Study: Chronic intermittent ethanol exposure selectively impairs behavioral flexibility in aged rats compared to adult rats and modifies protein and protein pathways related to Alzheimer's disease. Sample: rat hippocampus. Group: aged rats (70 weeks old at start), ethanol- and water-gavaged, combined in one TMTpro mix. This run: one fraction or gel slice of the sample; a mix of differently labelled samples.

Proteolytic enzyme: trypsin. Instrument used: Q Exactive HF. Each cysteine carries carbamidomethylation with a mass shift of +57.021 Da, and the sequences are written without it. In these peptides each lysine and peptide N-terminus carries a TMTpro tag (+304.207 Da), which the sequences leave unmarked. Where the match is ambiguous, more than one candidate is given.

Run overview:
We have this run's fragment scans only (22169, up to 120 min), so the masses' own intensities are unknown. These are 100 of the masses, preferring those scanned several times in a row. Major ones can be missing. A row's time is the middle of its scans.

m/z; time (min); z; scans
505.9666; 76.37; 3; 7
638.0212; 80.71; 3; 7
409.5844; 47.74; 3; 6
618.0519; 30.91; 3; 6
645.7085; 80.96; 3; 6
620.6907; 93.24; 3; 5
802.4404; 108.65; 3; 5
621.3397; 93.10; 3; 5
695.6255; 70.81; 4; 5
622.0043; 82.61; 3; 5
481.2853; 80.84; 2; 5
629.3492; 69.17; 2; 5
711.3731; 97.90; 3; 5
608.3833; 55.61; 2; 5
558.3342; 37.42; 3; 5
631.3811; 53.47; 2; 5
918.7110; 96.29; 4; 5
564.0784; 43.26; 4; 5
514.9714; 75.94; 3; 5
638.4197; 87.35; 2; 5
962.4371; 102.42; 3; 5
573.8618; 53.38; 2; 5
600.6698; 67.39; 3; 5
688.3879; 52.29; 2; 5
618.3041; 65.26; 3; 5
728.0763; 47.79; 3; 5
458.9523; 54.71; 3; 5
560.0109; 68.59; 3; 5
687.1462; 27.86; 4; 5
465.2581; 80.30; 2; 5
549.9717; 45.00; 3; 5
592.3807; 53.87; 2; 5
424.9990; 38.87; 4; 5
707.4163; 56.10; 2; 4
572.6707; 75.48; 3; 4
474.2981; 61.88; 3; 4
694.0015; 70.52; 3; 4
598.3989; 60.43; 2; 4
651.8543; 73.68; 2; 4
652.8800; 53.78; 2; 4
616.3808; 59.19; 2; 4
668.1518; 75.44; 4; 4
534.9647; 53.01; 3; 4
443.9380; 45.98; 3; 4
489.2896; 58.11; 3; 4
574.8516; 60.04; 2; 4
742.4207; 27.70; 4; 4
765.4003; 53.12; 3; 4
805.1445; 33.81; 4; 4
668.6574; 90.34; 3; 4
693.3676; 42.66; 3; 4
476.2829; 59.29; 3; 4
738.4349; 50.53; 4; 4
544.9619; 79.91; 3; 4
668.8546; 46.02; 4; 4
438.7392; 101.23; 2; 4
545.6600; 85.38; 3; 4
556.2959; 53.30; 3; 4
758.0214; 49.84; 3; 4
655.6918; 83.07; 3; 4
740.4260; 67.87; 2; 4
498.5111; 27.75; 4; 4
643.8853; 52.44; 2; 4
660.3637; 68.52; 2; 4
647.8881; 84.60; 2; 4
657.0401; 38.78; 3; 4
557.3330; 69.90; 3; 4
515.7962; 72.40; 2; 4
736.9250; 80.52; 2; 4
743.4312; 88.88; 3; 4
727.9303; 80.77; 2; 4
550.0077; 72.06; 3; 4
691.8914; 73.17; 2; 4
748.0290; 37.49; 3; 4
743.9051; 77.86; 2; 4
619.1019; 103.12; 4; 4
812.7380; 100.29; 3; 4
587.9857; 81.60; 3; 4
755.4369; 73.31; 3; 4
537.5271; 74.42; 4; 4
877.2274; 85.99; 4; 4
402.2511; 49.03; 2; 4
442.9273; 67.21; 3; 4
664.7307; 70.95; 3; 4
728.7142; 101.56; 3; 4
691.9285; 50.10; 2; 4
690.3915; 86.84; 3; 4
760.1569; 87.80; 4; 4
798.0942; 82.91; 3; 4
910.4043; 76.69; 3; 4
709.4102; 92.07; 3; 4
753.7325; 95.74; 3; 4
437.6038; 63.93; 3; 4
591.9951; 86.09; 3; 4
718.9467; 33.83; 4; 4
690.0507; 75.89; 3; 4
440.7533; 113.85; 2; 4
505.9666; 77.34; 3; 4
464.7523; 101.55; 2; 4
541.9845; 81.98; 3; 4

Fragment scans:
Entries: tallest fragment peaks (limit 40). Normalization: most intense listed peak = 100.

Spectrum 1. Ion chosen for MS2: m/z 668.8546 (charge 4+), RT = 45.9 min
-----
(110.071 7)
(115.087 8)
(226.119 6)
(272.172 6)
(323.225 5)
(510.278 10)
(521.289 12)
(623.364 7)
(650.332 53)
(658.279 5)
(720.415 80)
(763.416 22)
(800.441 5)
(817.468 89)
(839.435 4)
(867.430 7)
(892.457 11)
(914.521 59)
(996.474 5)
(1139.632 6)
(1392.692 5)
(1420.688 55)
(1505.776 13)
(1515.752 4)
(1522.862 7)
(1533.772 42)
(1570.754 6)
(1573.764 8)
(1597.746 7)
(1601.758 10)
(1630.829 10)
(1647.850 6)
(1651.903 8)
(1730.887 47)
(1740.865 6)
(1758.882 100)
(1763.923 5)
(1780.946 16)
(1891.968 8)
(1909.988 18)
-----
Ion assignments:
y_2+ +PR: 272.172
y_4+ +TH: 510.278
y_5+ +I: 623.364
y_6+ +P: 720.415
y_7+ +P: 817.468
y_8+ +P: 914.521
y_10+ +PQ: 1139.632
y_13+ +NRI: 1522.862
y_14+ +E: 1651.903
y_15+ +E: 1780.946
y_16+ +E: 1909.988
b_2+ +SE: 521.289
b_3+ +E: 650.332
b_4+ +I: 763.416
b_5+ +E: 892.457
b_9+: 1420.688
b_10+ +I: 1533.772
b_11+ +P: 1630.829
b_12+ +Q: 1758.882
y_7-NH3+: 800.441
y_15-NH3+: 1763.923
y_16-H2O+: 1891.968
b_10-H2O+: 1515.752
b_12-H2O+: 1740.865
a_9+: 1392.692
a_10+: 1505.776
a_12+: 1730.887
internal-PQ: 226.119
imm H: 110.071
Putative peptide: SEEIEEENRIPQPPPITHPR [99%]
Protein: RILP-like protein 1 (Rilpl1, D3ZUQ0)

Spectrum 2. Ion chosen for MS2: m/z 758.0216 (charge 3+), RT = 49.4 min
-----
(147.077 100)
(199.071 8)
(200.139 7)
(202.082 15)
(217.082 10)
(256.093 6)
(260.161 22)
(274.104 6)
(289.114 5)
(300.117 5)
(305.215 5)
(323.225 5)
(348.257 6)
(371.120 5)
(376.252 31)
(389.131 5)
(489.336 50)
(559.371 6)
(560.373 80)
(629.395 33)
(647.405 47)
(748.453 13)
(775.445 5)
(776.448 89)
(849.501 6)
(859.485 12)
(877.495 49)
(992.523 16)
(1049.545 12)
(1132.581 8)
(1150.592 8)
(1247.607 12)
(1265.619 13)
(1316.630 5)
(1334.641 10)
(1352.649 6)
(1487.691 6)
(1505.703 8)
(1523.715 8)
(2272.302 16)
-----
Ion assignments:
y_1+ +Q: 147.077
y_2+ +I: 260.161
b_1+ +A: 376.252
b_2+ +L: 489.336
b_3+ +A: 560.373
b_4+ +S: 647.405
b_5+ +E: 776.448
b_6+ +T: 877.495
b_7+ +N(+0.98): 992.523
b_8+ +G: 1049.545
b_9+ +T: 1150.592
b_10+ +D: 1265.619
b_11+ +S: 1352.649
b_13+ +NG: 1523.715
b_4-H2O+: 629.395
b_6-H2O+: 859.485
b_9-H2O+: 1132.581
b_10-H2O+: 1247.607
b_11-H2O+: 1334.641
b_13-H2O+: 1505.703
a_1+: 348.257
a_5+: 748.453
a_6+: 849.501
internal-SE-H2O: 199.071
internal-SN: 202.082
internal-SE: 217.082
internal-TN(+0.98)G-H2O: 256.093
internal-TN(+0.98)G: 274.104
internal-SNS: 289.114
internal-N(+0.98)GTD: 389.131
cleaved tag: 305.215
Putative peptide: ALASETN(+0.98)GTDSNGSNSSNIQ [99%]
Protein: Protein phosphatase 3 catalytic subunit alpha (Ppp3ca, P63329)

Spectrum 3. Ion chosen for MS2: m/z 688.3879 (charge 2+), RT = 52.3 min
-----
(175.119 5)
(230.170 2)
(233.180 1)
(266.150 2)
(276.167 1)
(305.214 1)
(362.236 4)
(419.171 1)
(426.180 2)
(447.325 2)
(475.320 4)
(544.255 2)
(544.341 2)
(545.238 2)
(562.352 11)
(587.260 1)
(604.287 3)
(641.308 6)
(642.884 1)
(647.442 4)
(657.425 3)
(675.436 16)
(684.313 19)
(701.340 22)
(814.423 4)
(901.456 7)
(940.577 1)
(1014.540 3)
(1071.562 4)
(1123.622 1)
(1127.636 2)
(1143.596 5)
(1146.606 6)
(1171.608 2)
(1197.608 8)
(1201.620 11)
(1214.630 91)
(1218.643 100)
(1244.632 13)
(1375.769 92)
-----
Ion assignments:
y_1+ +R: 175.119
y_2+ +T: 276.167
y_5+ +PAC: 604.287
y_6+ +P: 701.340
y_7+ +L: 814.423
y_8+ +S: 901.456
y_9+ +L: 1014.540
b_1+ +G: 362.236
b_2+ +L: 475.320
b_3+ +S: 562.352
b_4+ +L: 675.436
b_7+ +PPA: 940.577
y_3-NH3+: 419.171
y_5-NH3+: 587.260
y_6-NH3+: 684.313
b_3-H2O+: 544.341
b_4-H2O+: 657.425
a_2+: 447.325
a_4+: 647.442
p+: 1375.769
internal-PPA: 266.150
internal-PPAC: 426.180
cleaved tag: 305.214
Putative peptide: GLSLPPACTR [99%]
Protein: Creatine kinase U-type, mitochondrial (Ckmt1, P25809)

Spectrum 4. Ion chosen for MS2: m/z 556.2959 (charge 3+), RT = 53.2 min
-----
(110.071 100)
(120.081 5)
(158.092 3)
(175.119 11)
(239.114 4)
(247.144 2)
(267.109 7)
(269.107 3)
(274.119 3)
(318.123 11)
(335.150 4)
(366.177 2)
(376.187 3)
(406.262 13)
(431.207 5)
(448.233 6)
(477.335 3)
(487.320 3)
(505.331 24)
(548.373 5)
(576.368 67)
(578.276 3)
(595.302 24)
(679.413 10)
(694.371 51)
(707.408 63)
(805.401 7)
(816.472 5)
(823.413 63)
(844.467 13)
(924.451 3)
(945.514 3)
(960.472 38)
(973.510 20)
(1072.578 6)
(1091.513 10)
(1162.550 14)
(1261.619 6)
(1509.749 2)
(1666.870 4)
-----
Ion assignments:
y_1+ +R: 175.119
y_2+ +C: 335.150
y_3+ +L: 448.233
y_4+ +F: 595.302
y_5+ +V: 694.371
y_6+ +E: 823.413
y_7+ +H: 960.472
y_8+ +M: 1091.513
y_9+ +A: 1162.550
y_10+ +V: 1261.619
b_1+ +T: 406.262
b_2+ +V: 505.331
b_3+ +A: 576.368
b_4+ +M: 707.408
b_5+ +H: 844.467
b_6+ +E: 973.510
b_7+ +V: 1072.578
y_1-NH3+: 158.092
y_2-NH3+: 318.123
y_3-NH3+: 431.207
y_4-NH3+: 578.276
y_6-H2O+: 805.401
b_2-H2O+: 487.320
a_2+: 477.335
a_3+: 548.373
a_4+: 679.413
a_5+: 816.472
a_6+: 945.514
p+: 1666.870
internal-HE-CO: 239.114
internal-VF: 247.144
internal-HE: 267.109
internal-MH: 269.107
internal-HEV: 366.177
internal-EVF: 376.187
imm H: 110.071
imm F: 120.081
Putative peptide: TVAMHEVFLCR [99%]
Protein: Sorting nexin (Snx6, F7FPM8)

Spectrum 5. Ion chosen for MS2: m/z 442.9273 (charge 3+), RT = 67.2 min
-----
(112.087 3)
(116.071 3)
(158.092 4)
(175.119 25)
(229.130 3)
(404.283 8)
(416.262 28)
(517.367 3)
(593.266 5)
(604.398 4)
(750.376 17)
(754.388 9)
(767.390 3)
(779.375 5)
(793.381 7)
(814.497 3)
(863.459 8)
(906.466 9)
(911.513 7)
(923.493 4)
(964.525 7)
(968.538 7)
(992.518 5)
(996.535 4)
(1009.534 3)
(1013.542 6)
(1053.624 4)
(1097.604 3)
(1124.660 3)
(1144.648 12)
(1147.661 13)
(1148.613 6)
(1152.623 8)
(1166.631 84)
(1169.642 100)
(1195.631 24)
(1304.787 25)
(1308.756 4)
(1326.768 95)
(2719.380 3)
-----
Ion assignments:
y_1+ +R: 175.119
y_4+ +GIA: 416.262
y_9+: 923.493
b_1+ +V: 404.283
b_2+ +L: 517.367
b_3+ +S: 604.398
b_6+ +IGD(+21.98): 911.513
b_7+ +G: 968.538
y_1-NH3+: 158.092
y_2-NH3+: 229.130
y_6-NH3+: 593.266
y_8-NH3+: 793.381
y_9-NH3+: 906.466
p+: 1326.768
imm R-NH3: 112.087
Putative peptide: VLSIGDGIAR plus a sodium ion in place of a proton (+21.982 Da), site not determined [90%]
Protein: ATP synthase F(1) complex subunit alpha, mitochondrial (Atp5f1a, P15999)

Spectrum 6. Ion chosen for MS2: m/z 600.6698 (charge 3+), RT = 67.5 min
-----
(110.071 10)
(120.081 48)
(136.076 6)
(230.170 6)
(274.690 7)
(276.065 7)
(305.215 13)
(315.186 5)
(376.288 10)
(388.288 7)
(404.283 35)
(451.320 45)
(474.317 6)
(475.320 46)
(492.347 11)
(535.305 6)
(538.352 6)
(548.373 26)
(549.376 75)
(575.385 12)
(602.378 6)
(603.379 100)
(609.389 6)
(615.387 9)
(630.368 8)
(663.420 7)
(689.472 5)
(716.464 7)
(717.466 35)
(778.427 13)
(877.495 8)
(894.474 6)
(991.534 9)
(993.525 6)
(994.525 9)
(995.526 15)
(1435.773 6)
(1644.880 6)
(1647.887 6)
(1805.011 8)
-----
Ion assignments:
y_1+ +K: 451.320
y_2+ +P: 548.373
y_2++: 274.690
b_1+ +V: 404.283
b_2+ +A: 475.320
b_3+ +Q: 603.379
b_4+ +L: 716.464
a_1+: 376.288
a_3+: 575.385
internal-CD: 276.065
imm F: 120.081
cleaved tag: 305.215
Putative peptide: VAQLCDFNPK [99%]
Protein: Clathrin light chain B (Cltb, P08082)

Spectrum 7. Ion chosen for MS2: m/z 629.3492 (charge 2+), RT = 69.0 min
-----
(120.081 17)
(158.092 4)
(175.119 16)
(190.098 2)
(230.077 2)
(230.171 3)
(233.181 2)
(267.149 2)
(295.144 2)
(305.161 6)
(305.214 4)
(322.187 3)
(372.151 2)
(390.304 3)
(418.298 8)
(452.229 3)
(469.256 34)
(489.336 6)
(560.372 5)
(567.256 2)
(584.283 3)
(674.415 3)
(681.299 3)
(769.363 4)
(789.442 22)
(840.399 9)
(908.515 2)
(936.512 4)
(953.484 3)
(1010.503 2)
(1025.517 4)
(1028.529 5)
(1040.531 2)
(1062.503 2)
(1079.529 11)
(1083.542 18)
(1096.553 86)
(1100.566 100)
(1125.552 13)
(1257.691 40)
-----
Ion assignments:
y_1+ +R: 175.119
y_2+ +F: 322.187
y_3+ +F: 469.256
y_4+ +D: 584.283
y_6+ +AN: 769.363
y_7+ +A: 840.399
b_1+ +L: 418.298
b_2+ +A: 489.336
b_3+ +A: 560.372
b_4+ +N: 674.415
b_5+ +D: 789.442
b_6+ +F: 936.512
y_1-NH3+: 158.092
y_2-NH3+: 305.161
y_3-NH3+: 452.229
y_4-NH3+: 567.256
y_5-NH3+: 681.299
a_1+: 390.304
a_6+: 908.515
p+: 1257.691
internal-AAND: 372.151
imm F: 120.081
cleaved tag: 305.214
Putative peptide: LAANDFFR [99%]
Protein: Mitochondrial glutamate carrier 1 (Slc25a22, A0A0G2K5L2)

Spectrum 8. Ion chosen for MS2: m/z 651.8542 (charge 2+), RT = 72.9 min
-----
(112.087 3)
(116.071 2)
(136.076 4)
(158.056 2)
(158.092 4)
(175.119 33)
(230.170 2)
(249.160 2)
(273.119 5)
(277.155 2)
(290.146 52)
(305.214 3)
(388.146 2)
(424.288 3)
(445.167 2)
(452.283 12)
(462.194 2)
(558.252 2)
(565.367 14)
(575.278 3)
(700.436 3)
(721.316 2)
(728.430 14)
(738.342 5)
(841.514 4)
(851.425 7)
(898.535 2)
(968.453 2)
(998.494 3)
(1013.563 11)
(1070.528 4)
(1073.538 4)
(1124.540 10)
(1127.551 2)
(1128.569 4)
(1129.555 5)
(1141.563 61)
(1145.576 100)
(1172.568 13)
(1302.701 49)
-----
Ion assignments:
y_1+ +R: 175.119
y_2+ +D: 290.146
y_4+ +GD: 462.194
y_5+ +L: 575.278
y_6+ +Y: 738.342
y_7+ +L: 851.425
b_1+ +F: 452.283
b_2+ +L: 565.367
b_3+ +Y: 728.430
b_4+ +L: 841.514
b_5+ +G: 898.535
b_6+ +D: 1013.563
y_1-NH3+: 158.092
y_2-NH3+: 273.119
y_3-NH3+: 388.146
y_4-NH3+: 445.167
y_5-NH3+: 558.252
y_6-NH3+: 721.316
a_1+: 424.288
a_3+: 700.436
p+: 1302.701
internal-LY-CO: 249.160
internal-LY: 277.155
imm R-NH3: 112.087
imm Y: 136.076
cleaved tag: 305.214
Putative peptide: FLYLGDDR [99%]
Protein: Guanine deaminase (Gda, Q9WTT6)

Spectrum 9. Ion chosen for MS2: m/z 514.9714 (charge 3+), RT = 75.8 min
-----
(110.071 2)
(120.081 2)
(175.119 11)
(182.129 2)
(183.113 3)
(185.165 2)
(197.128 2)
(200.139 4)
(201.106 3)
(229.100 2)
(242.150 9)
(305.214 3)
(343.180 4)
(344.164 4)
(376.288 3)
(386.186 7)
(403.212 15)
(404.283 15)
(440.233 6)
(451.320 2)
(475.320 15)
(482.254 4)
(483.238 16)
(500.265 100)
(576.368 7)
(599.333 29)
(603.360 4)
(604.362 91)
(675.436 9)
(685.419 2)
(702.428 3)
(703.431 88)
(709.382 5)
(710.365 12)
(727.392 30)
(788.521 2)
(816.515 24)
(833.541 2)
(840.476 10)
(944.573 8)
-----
Ion assignments:
y_1+ +R: 175.119
y_3+ +PM: 403.212
y_4+ +P: 500.265
y_5+ +V: 599.333
y_6+ +Q: 727.392
y_7+ +L: 840.476
b_1+ +V: 404.283
b_2+ +A: 475.320
b_3+ +E: 604.362
b_4+ +V: 703.431
b_5+ +L: 816.515
b_6+ +Q: 944.573
y_3-NH3+: 386.186
y_4-H2O+: 482.254
y_4-NH3+: 483.238
y_6-NH3+: 710.365
b_4-H2O+: 685.419
a_1+: 376.288
a_3+: 576.368
a_4+: 675.436
a_5+: 788.521
internal-VP: 197.128
internal-PM-CO: 201.106
internal-PM: 229.100
internal-LQ: 242.150
cleaved tag: 305.214
Putative peptide: VAEVLQVPPMR [99%]
Protein: NADH dehydrogenase [ubiquinone] flavoprotein 2, mitochondrial (Ndufv2, P19234)

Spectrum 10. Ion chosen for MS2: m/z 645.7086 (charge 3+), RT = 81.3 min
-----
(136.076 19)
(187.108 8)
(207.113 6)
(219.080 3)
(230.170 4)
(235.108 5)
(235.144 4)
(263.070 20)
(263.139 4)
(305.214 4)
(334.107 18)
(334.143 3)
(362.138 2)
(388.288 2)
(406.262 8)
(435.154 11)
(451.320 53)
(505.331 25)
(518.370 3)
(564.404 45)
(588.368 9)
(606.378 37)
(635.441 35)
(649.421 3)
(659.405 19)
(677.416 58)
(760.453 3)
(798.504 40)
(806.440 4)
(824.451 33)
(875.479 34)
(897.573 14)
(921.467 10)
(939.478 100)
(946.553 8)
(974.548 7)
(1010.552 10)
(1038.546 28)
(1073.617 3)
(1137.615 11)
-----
Ion assignments:
y_1+ +K: 451.320
y_2+ +L: 564.404
y_3+ +A: 635.441
y_4+ +Y: 798.504
y_5+ +V: 897.573
b_1+ +T: 406.262
b_2+ +V: 505.331
b_3+ +T: 606.378
b_4+ +A: 677.416
b_5+ +M(+15.99): 824.451
b_6+ +D: 939.478
b_7+ +V: 1038.546
b_8+ +V: 1137.615
b_3-H2O+: 588.368
b_4-H2O+: 659.405
b_5-CH4SO+: 760.453
b_5-H2O+: 806.440
b_6-CH4SO+: 875.479
b_6-H2O+: 921.467
b_7-CH4SO+: 974.548
b_8-CH4SO+: 1073.617
a_4+: 649.421
a_7+: 1010.552
internal-YA-CO: 207.113
internal-AM(+15.99): 219.080
internal-YA: 235.108
internal-VY-CO: 235.144
internal-M(+15.99)D: 263.070
internal-VY: 263.139
internal-AM(+15.99)D: 334.107
internal-M(+15.99)DV: 362.138
internal-TAM(+15.99)D: 435.154
imm Y: 136.076
cleaved tag: 305.214
Putative peptide: TVTAM(+15.99)DVVYALK [99%]
Protein: Histone H4 (H4c2, P62804)

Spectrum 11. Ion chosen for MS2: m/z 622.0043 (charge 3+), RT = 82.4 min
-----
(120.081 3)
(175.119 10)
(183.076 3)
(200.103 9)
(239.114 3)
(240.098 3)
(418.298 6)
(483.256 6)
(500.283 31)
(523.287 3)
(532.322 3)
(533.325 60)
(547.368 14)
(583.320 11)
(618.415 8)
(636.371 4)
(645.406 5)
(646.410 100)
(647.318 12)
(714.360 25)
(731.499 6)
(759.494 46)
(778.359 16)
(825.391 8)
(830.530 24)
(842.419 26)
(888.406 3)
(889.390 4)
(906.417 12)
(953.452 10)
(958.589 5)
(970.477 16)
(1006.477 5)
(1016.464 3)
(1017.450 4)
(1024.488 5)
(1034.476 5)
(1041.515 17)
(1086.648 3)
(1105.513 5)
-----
Ion assignments:
y_1+ +R: 175.119
y_4+ +PEV: 500.283
y_5+ +M(+15.99): 647.318
y_6+ +M: 778.359
y_7+ +Q: 906.417
y_8+ +Q: 1034.476
y_9+ +A: 1105.513
b_1+ +L: 418.298
b_2+ +D: 533.325
b_3+ +L: 646.410
b_4+ +I: 759.494
b_5+ +A: 830.530
b_6+ +Q: 958.589
b_7+ +Q: 1086.648
y_4-NH3+: 483.256
y_5-CH4SO+: 583.320
y_6-CH4SO+: 714.360
y_7-CH4SO+: 842.419
y_7-H2O+: 888.406
y_7-NH3+: 889.390
y_8-CH4SO+: 970.477
y_8-H2O+: 1016.464
y_8-NH3+: 1017.450
y_9-CH4SO+: 1041.515
a_3+: 618.415
a_4+: 731.499
internal-AQ: 200.103
Putative peptide: LDLIAQQMM(+15.99)PEVR [98%]
Protein: V-type proton ATPase subunit E 1 (Atp6v1e1, Q6PCU2)

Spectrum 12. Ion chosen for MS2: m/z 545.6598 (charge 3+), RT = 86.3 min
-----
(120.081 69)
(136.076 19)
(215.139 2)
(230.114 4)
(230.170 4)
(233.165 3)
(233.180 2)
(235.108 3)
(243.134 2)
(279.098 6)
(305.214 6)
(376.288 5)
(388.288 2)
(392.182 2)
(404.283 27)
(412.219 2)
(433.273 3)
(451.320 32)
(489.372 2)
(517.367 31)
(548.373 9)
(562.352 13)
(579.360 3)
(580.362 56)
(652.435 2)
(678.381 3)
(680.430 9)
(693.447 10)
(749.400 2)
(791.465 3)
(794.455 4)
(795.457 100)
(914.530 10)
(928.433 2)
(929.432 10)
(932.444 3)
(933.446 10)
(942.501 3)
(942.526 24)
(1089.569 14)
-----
Ion assignments:
y_1+ +K: 451.320
y_2+ +E: 580.362
y_3+ +I: 693.447
b_1+ +V: 404.283
b_2+ +I: 517.367
b_3+ +Y: 680.430
b_4+ +D: 795.457
b_5+ +F: 942.526
y_2-H2O+: 562.352
a_1+: 376.288
a_2+: 489.372
a_3+: 652.435
a_5+: 914.530
internal-IE-CO: 215.139
internal-IE: 243.134
internal-YD: 279.098
internal-IYD: 392.182
imm F: 120.081
imm Y: 136.076
cleaved tag: 305.214
Putative peptide: VIYDFIEK [99%]
Protein: Actin nucleation-promoting factor WASL (Wasl, O08816)

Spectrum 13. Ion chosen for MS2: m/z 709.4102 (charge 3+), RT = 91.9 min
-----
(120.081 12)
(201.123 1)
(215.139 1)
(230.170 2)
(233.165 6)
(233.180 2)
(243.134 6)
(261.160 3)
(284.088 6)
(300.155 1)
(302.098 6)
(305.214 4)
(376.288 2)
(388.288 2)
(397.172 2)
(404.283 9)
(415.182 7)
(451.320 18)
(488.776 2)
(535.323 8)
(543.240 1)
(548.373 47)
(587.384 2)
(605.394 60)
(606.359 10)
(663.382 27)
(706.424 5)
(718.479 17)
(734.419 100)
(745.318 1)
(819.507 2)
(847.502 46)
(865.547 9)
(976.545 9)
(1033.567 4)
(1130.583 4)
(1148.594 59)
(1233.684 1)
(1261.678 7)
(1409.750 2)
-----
Ion assignments:
y_1+ +K: 451.320
y_2+ +P: 548.373
y_3+ +G: 605.394
y_4+ +I: 718.479
y_5+ +F: 865.547
b_1+ +V: 404.283
b_2+ +M: 535.323
b_3+ +A: 606.359
b_4+ +G: 663.382
b_5+ +A: 734.419
b_6+ +L: 847.502
b_7+ +E: 976.545
b_8+ +G: 1033.567
b_9+ +D: 1148.594
b_10+ +I: 1261.678
y_3-H2O+: 587.384
b_9-H2O+: 1130.583
a_1+: 376.288
a_5+: 706.424
a_6+: 819.507
a_10+: 1233.684
internal-LE-CO: 215.139
internal-IF-CO: 233.165
internal-LE: 243.134
internal-IF: 261.160
internal-EGD-H2O: 284.088
internal-LEG: 300.155
internal-EGD: 302.098
internal-LEGD: 415.182
imm F: 120.081
cleaved tag: 305.214
Putative peptide: VMAGALEGDIFIGPK [50%] or VMAGALEGDLFIGPK [50%]
Mass alone cannot separate the I and L versions.
Protein: Alpha-centractin (Actr1a, P85515)

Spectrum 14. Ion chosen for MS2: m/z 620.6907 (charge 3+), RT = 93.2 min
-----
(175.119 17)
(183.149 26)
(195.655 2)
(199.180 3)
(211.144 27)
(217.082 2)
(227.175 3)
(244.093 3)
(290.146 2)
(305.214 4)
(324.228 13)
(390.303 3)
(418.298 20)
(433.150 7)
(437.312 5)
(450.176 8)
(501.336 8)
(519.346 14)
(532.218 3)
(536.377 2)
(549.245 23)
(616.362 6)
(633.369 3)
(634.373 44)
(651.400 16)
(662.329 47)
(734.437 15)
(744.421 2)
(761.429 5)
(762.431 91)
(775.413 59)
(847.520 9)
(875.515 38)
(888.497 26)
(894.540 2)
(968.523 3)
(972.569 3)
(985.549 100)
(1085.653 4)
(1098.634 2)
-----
Ion assignments:
y_1+ +R: 175.119
y_2+ +D: 290.146
y_3+ +C: 450.176
y_4+ +V: 549.245
y_5+ +I: 662.329
y_6+ +I: 775.413
y_7+ +L: 888.497
y_8+ +P: 985.549
y_9+ +L: 1098.634
b_1+ +L: 418.298
b_2+ +T: 519.346
b_3+ +D: 634.373
b_4+ +Q: 762.431
b_5+ +L: 875.515
b_6+ +P: 972.569
b_7+ +L: 1085.653
y_3-NH3+: 433.150
y_4-NH3+: 532.218
y_8-NH3+: 968.523
b_2-H2O+: 501.336
b_3-H2O+: 616.362
b_4-H2O+: 744.421
a_1+: 390.303
a_4+: 734.437
a_5+: 847.520
internal-LP-CO: 183.149
internal-LI-CO: 199.180
internal-LP: 211.144
internal-TD: 217.082
internal-LI: 227.175
internal-DQ: 244.093
internal-LPL: 324.228
internal-LPLI: 437.312
internal-PLIIV: 536.377
cleaved tag: 305.214
Putative peptide: LTDQLPLIIVCDR [99%]
Protein: Clathrin heavy chain 1 (Cltc, P11442)

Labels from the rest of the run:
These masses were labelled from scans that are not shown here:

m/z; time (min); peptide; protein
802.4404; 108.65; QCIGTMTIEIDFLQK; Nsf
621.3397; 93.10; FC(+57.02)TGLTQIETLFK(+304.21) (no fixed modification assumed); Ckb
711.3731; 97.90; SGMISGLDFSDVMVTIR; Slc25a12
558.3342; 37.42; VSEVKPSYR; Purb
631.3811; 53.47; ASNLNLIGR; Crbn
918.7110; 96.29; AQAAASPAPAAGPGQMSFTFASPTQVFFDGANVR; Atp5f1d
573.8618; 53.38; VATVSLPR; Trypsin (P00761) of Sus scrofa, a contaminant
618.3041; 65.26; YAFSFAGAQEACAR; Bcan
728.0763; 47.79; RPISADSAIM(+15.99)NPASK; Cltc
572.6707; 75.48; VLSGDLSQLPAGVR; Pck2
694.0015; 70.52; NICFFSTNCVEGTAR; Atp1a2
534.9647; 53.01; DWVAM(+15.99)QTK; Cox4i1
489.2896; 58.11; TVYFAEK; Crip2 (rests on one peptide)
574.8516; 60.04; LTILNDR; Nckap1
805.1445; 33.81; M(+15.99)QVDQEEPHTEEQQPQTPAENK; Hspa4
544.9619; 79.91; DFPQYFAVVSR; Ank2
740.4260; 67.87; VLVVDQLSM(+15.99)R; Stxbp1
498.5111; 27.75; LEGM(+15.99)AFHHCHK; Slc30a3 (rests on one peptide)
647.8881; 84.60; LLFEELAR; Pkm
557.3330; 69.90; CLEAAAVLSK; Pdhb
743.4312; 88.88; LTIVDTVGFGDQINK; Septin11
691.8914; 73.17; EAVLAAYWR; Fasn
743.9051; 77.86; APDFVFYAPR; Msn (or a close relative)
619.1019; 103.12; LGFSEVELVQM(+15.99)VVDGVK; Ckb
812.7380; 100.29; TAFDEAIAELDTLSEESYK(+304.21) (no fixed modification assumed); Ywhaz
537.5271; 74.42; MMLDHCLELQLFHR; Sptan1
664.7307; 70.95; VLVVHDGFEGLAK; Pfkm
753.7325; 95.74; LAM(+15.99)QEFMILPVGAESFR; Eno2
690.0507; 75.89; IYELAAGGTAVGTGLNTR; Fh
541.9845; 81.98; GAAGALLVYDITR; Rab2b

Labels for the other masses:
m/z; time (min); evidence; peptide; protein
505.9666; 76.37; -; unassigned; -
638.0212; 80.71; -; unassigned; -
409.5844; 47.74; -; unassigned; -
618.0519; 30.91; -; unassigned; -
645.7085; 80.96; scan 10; TVTAM(+15.99)DVVYALK; H4c2
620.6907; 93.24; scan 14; LTDQLPLIIVCDR; Cltc
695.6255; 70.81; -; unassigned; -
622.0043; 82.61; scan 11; LDLIAQQMM(+15.99)PEVR; Atp6v1e1
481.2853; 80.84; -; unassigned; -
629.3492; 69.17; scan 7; LAANDFFR; Slc25a22
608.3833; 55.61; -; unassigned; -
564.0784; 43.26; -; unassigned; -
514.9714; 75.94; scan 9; VAEVLQVPPMR; Ndufv2
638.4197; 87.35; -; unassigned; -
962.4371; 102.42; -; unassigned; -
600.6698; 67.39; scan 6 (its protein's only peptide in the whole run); VAQLCDFNPK; Cltb (rests on one peptide)
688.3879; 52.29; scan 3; GLSLPPACTR; Ckmt1
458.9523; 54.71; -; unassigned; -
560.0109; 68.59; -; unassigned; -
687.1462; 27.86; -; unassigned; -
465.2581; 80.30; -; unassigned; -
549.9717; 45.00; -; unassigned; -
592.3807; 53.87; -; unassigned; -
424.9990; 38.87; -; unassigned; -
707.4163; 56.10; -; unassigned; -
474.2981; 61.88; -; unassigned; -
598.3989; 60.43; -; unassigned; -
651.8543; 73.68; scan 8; FLYLGDDR; Gda
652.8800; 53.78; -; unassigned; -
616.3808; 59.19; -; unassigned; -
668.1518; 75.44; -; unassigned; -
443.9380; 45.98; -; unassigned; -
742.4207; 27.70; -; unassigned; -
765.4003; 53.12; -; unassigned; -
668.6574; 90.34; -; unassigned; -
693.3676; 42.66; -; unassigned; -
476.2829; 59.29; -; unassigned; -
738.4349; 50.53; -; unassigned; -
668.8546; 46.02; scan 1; SEEIEEENRIPQPPPITHPR; Rilpl1
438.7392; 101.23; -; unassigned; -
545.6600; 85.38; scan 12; VIYDFIEK; Wasl
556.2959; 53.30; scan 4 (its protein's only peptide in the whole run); TVAMHEVFLCR; Snx6 (rests on one peptide)
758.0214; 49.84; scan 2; ALASETN(+0.98)GTDSNGSNSSNIQ; Ppp3ca
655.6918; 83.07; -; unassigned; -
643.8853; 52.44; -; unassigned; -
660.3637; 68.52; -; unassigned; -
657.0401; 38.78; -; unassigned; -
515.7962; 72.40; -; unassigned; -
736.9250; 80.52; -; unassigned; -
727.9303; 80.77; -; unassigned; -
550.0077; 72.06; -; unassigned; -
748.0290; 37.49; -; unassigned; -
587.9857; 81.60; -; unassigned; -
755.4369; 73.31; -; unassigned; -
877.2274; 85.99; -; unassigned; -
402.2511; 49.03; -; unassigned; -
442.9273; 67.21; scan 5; VLSIGDGIAR with a sodium ion in place of a proton (+21.982 Da) (unlocalised); Atp5f1a
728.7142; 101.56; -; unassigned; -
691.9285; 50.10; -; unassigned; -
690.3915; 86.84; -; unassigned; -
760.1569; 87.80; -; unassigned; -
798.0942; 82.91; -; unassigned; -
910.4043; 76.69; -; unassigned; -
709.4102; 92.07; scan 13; VMAGALEGDIFIGPK (I or L uncertain); Actr1a
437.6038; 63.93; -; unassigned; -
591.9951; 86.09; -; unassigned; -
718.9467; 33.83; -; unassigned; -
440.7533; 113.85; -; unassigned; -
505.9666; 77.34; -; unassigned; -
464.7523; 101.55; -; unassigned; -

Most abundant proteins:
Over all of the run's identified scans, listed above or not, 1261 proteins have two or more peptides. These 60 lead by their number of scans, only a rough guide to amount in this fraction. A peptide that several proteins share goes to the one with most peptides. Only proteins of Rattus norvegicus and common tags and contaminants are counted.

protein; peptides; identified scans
Tubulin alpha-1B chain (Tuba1b, Q6P9V9) (or a close relative); 24; 58
Clathrin heavy chain 1 (Cltc, P11442); 24; 58
Vesicle-fusing ATPase (Nsf, Q9QUL6); 14; 48
Dihydropyrimidinase-related protein 2 (Dpysl2, P47942); 9; 43
Sodium/potassium-transporting ATPase subunit alpha-3 (Atp1a3, P06687); 21; 42
Creatine kinase B-type (Ckb, P07335); 10; 42
Spectrin alpha chain, non-erythrocytic 1 (Sptan1, P16086); 21; 41
Actin, cytoplasmic 2 (Actg1, P63259); 10; 41
Glyceraldehyde-3-phosphate dehydrogenase (Gapdh, P04797); 14; 36
Cytoplasmic dynein 1 heavy chain 1 (Dync1h1, P38650); 25; 34
Synapsin-2 (Syn2, Q63537); 11; 31
Heat shock cognate 71 kDa protein (Hspa8, P63018); 20; 30
Spectrin beta chain (Sptbn1, A6JQC5); 24; 29
ATP synthase F(1) complex subunit alpha, mitochondrial (Atp5f1a, P15999); 16; 29
ATP synthase F(1) complex catalytic subunit beta, mitochondrial (Atp5f1b, P10719); 14; 29
60 kDa heat shock protein, mitochondrial (Hspd1, P63039); 6; 28
Microtubule-associated protein 2 (Map2, P15146); 17; 27
Tubulin beta-2A chain (Tubb2a, P85108); 18; 26
Phosphoglycerate kinase 1 (Pgk1, P16617); 14; 26
Microtubule-associated protein 1A (Map1a, P34926); 15; 25
Gamma-enolase (Eno2, P07323); 8; 25
Spectrin beta chain, non-erythrocytic 2 (Sptbn2, Q9QWN8); 14; 24
Dihydrolipoyllysine-residue acetyltransferase component of pyruvate dehydrogenase complex, mitochondrial (Dlat, P08461); 5; 23
Pyruvate kinase PKM (Pkm, P11980); 13; 22
Electrogenic aspartate/glutamate antiporter SLC25A12, mitochondrial (Slc25a12, F1LX07); 10; 22
Glucose-6-phosphate isomerase (Gpi, Q6P6V0); 7; 22
Protein piccolo (Pclo, Q9JKS6); 19; 21
Fatty acid synthase (Fasn, P12785); 13; 21
Contactin-1 (Cntn1, Q63198); 5; 21
Trypsin (P00761, Sus scrofa), a common contaminant; 3; 21
Alpha-enolase (Eno1, P04764); 13; 20
Dynamin-1 (Dnm1, P21575); 12; 20
2',3'-cyclic-nucleotide 3'-phosphodiesterase (Cnp, P13233); 10; 20
Heat shock 70 kDa protein 4 (Hspa4, O88600); 8; 20
Dihydrolipoyl dehydrogenase, mitochondrial (Dld, Q6P6R2); 4; 20
Plectin (Plec, P30427); 15; 19
Brevican core protein (Bcan, A6J642); 6; 19
Ubiquitin-like modifier-activating enzyme 1 (Uba1, Q5U300); 14; 18
Hexokinase-1 (Hk1, P05708); 11; 18
Neurofilament light polypeptide (Nefl, P19527); 10; 18
AP-2 complex subunit alpha-2 (Ap2a2, P18484); 9; 18
Tenascin-R (Tnr, Q05546); 7; 18
Tubulin beta-5 chain (Tubb5, P69897); 2; 18
V-type proton ATPase 116 kDa subunit a 1 (Atp6v0a1, P25286); 8; 17
Neurofilament medium polypeptide (Nefm, P12839); 13; 16
Myosin-10 (Myh10, Q9JLT0); 13; 16
ADP/ATP translocase 1 (Slc25a4, Q05962); 10; 16
Protein phosphatase 3 catalytic subunit alpha (Ppp3ca, P63329); 9; 16
Glycogen phosphorylase, brain form (Pygb, P53534); 9; 16
Isovaleryl-CoA dehydrogenase, mitochondrial (Ivd, P12007); 7; 16
ATP-dependent 6-phosphofructokinase, muscle type (Pfkm, P47858); 7; 16
Microtubule-associated protein 1B (Map1b, P15205); 12; 15
Hemoglobin subunit beta-1 (Hbb, P02091); 12; 15
Microtubule-actin cross-linking factor 1 (Macf1, D3ZHV2); 11; 15
14-3-3 protein epsilon (Ywhae, P62260); 9; 15
Syntaxin-binding protein 1 (Stxbp1, P61765); 10; 14
Ankyrin 2 (Ank2, A0A0G2KAS9); 10; 14
Protein bassoon (Bsn, O88778); 9; 14
Aconitate hydratase, mitochondrial (Aco2, Q9ER34); 8; 14
Voltage-dependent calcium channel subunit alpha-2/delta-1 (Cacna2d1, P54290); 8; 14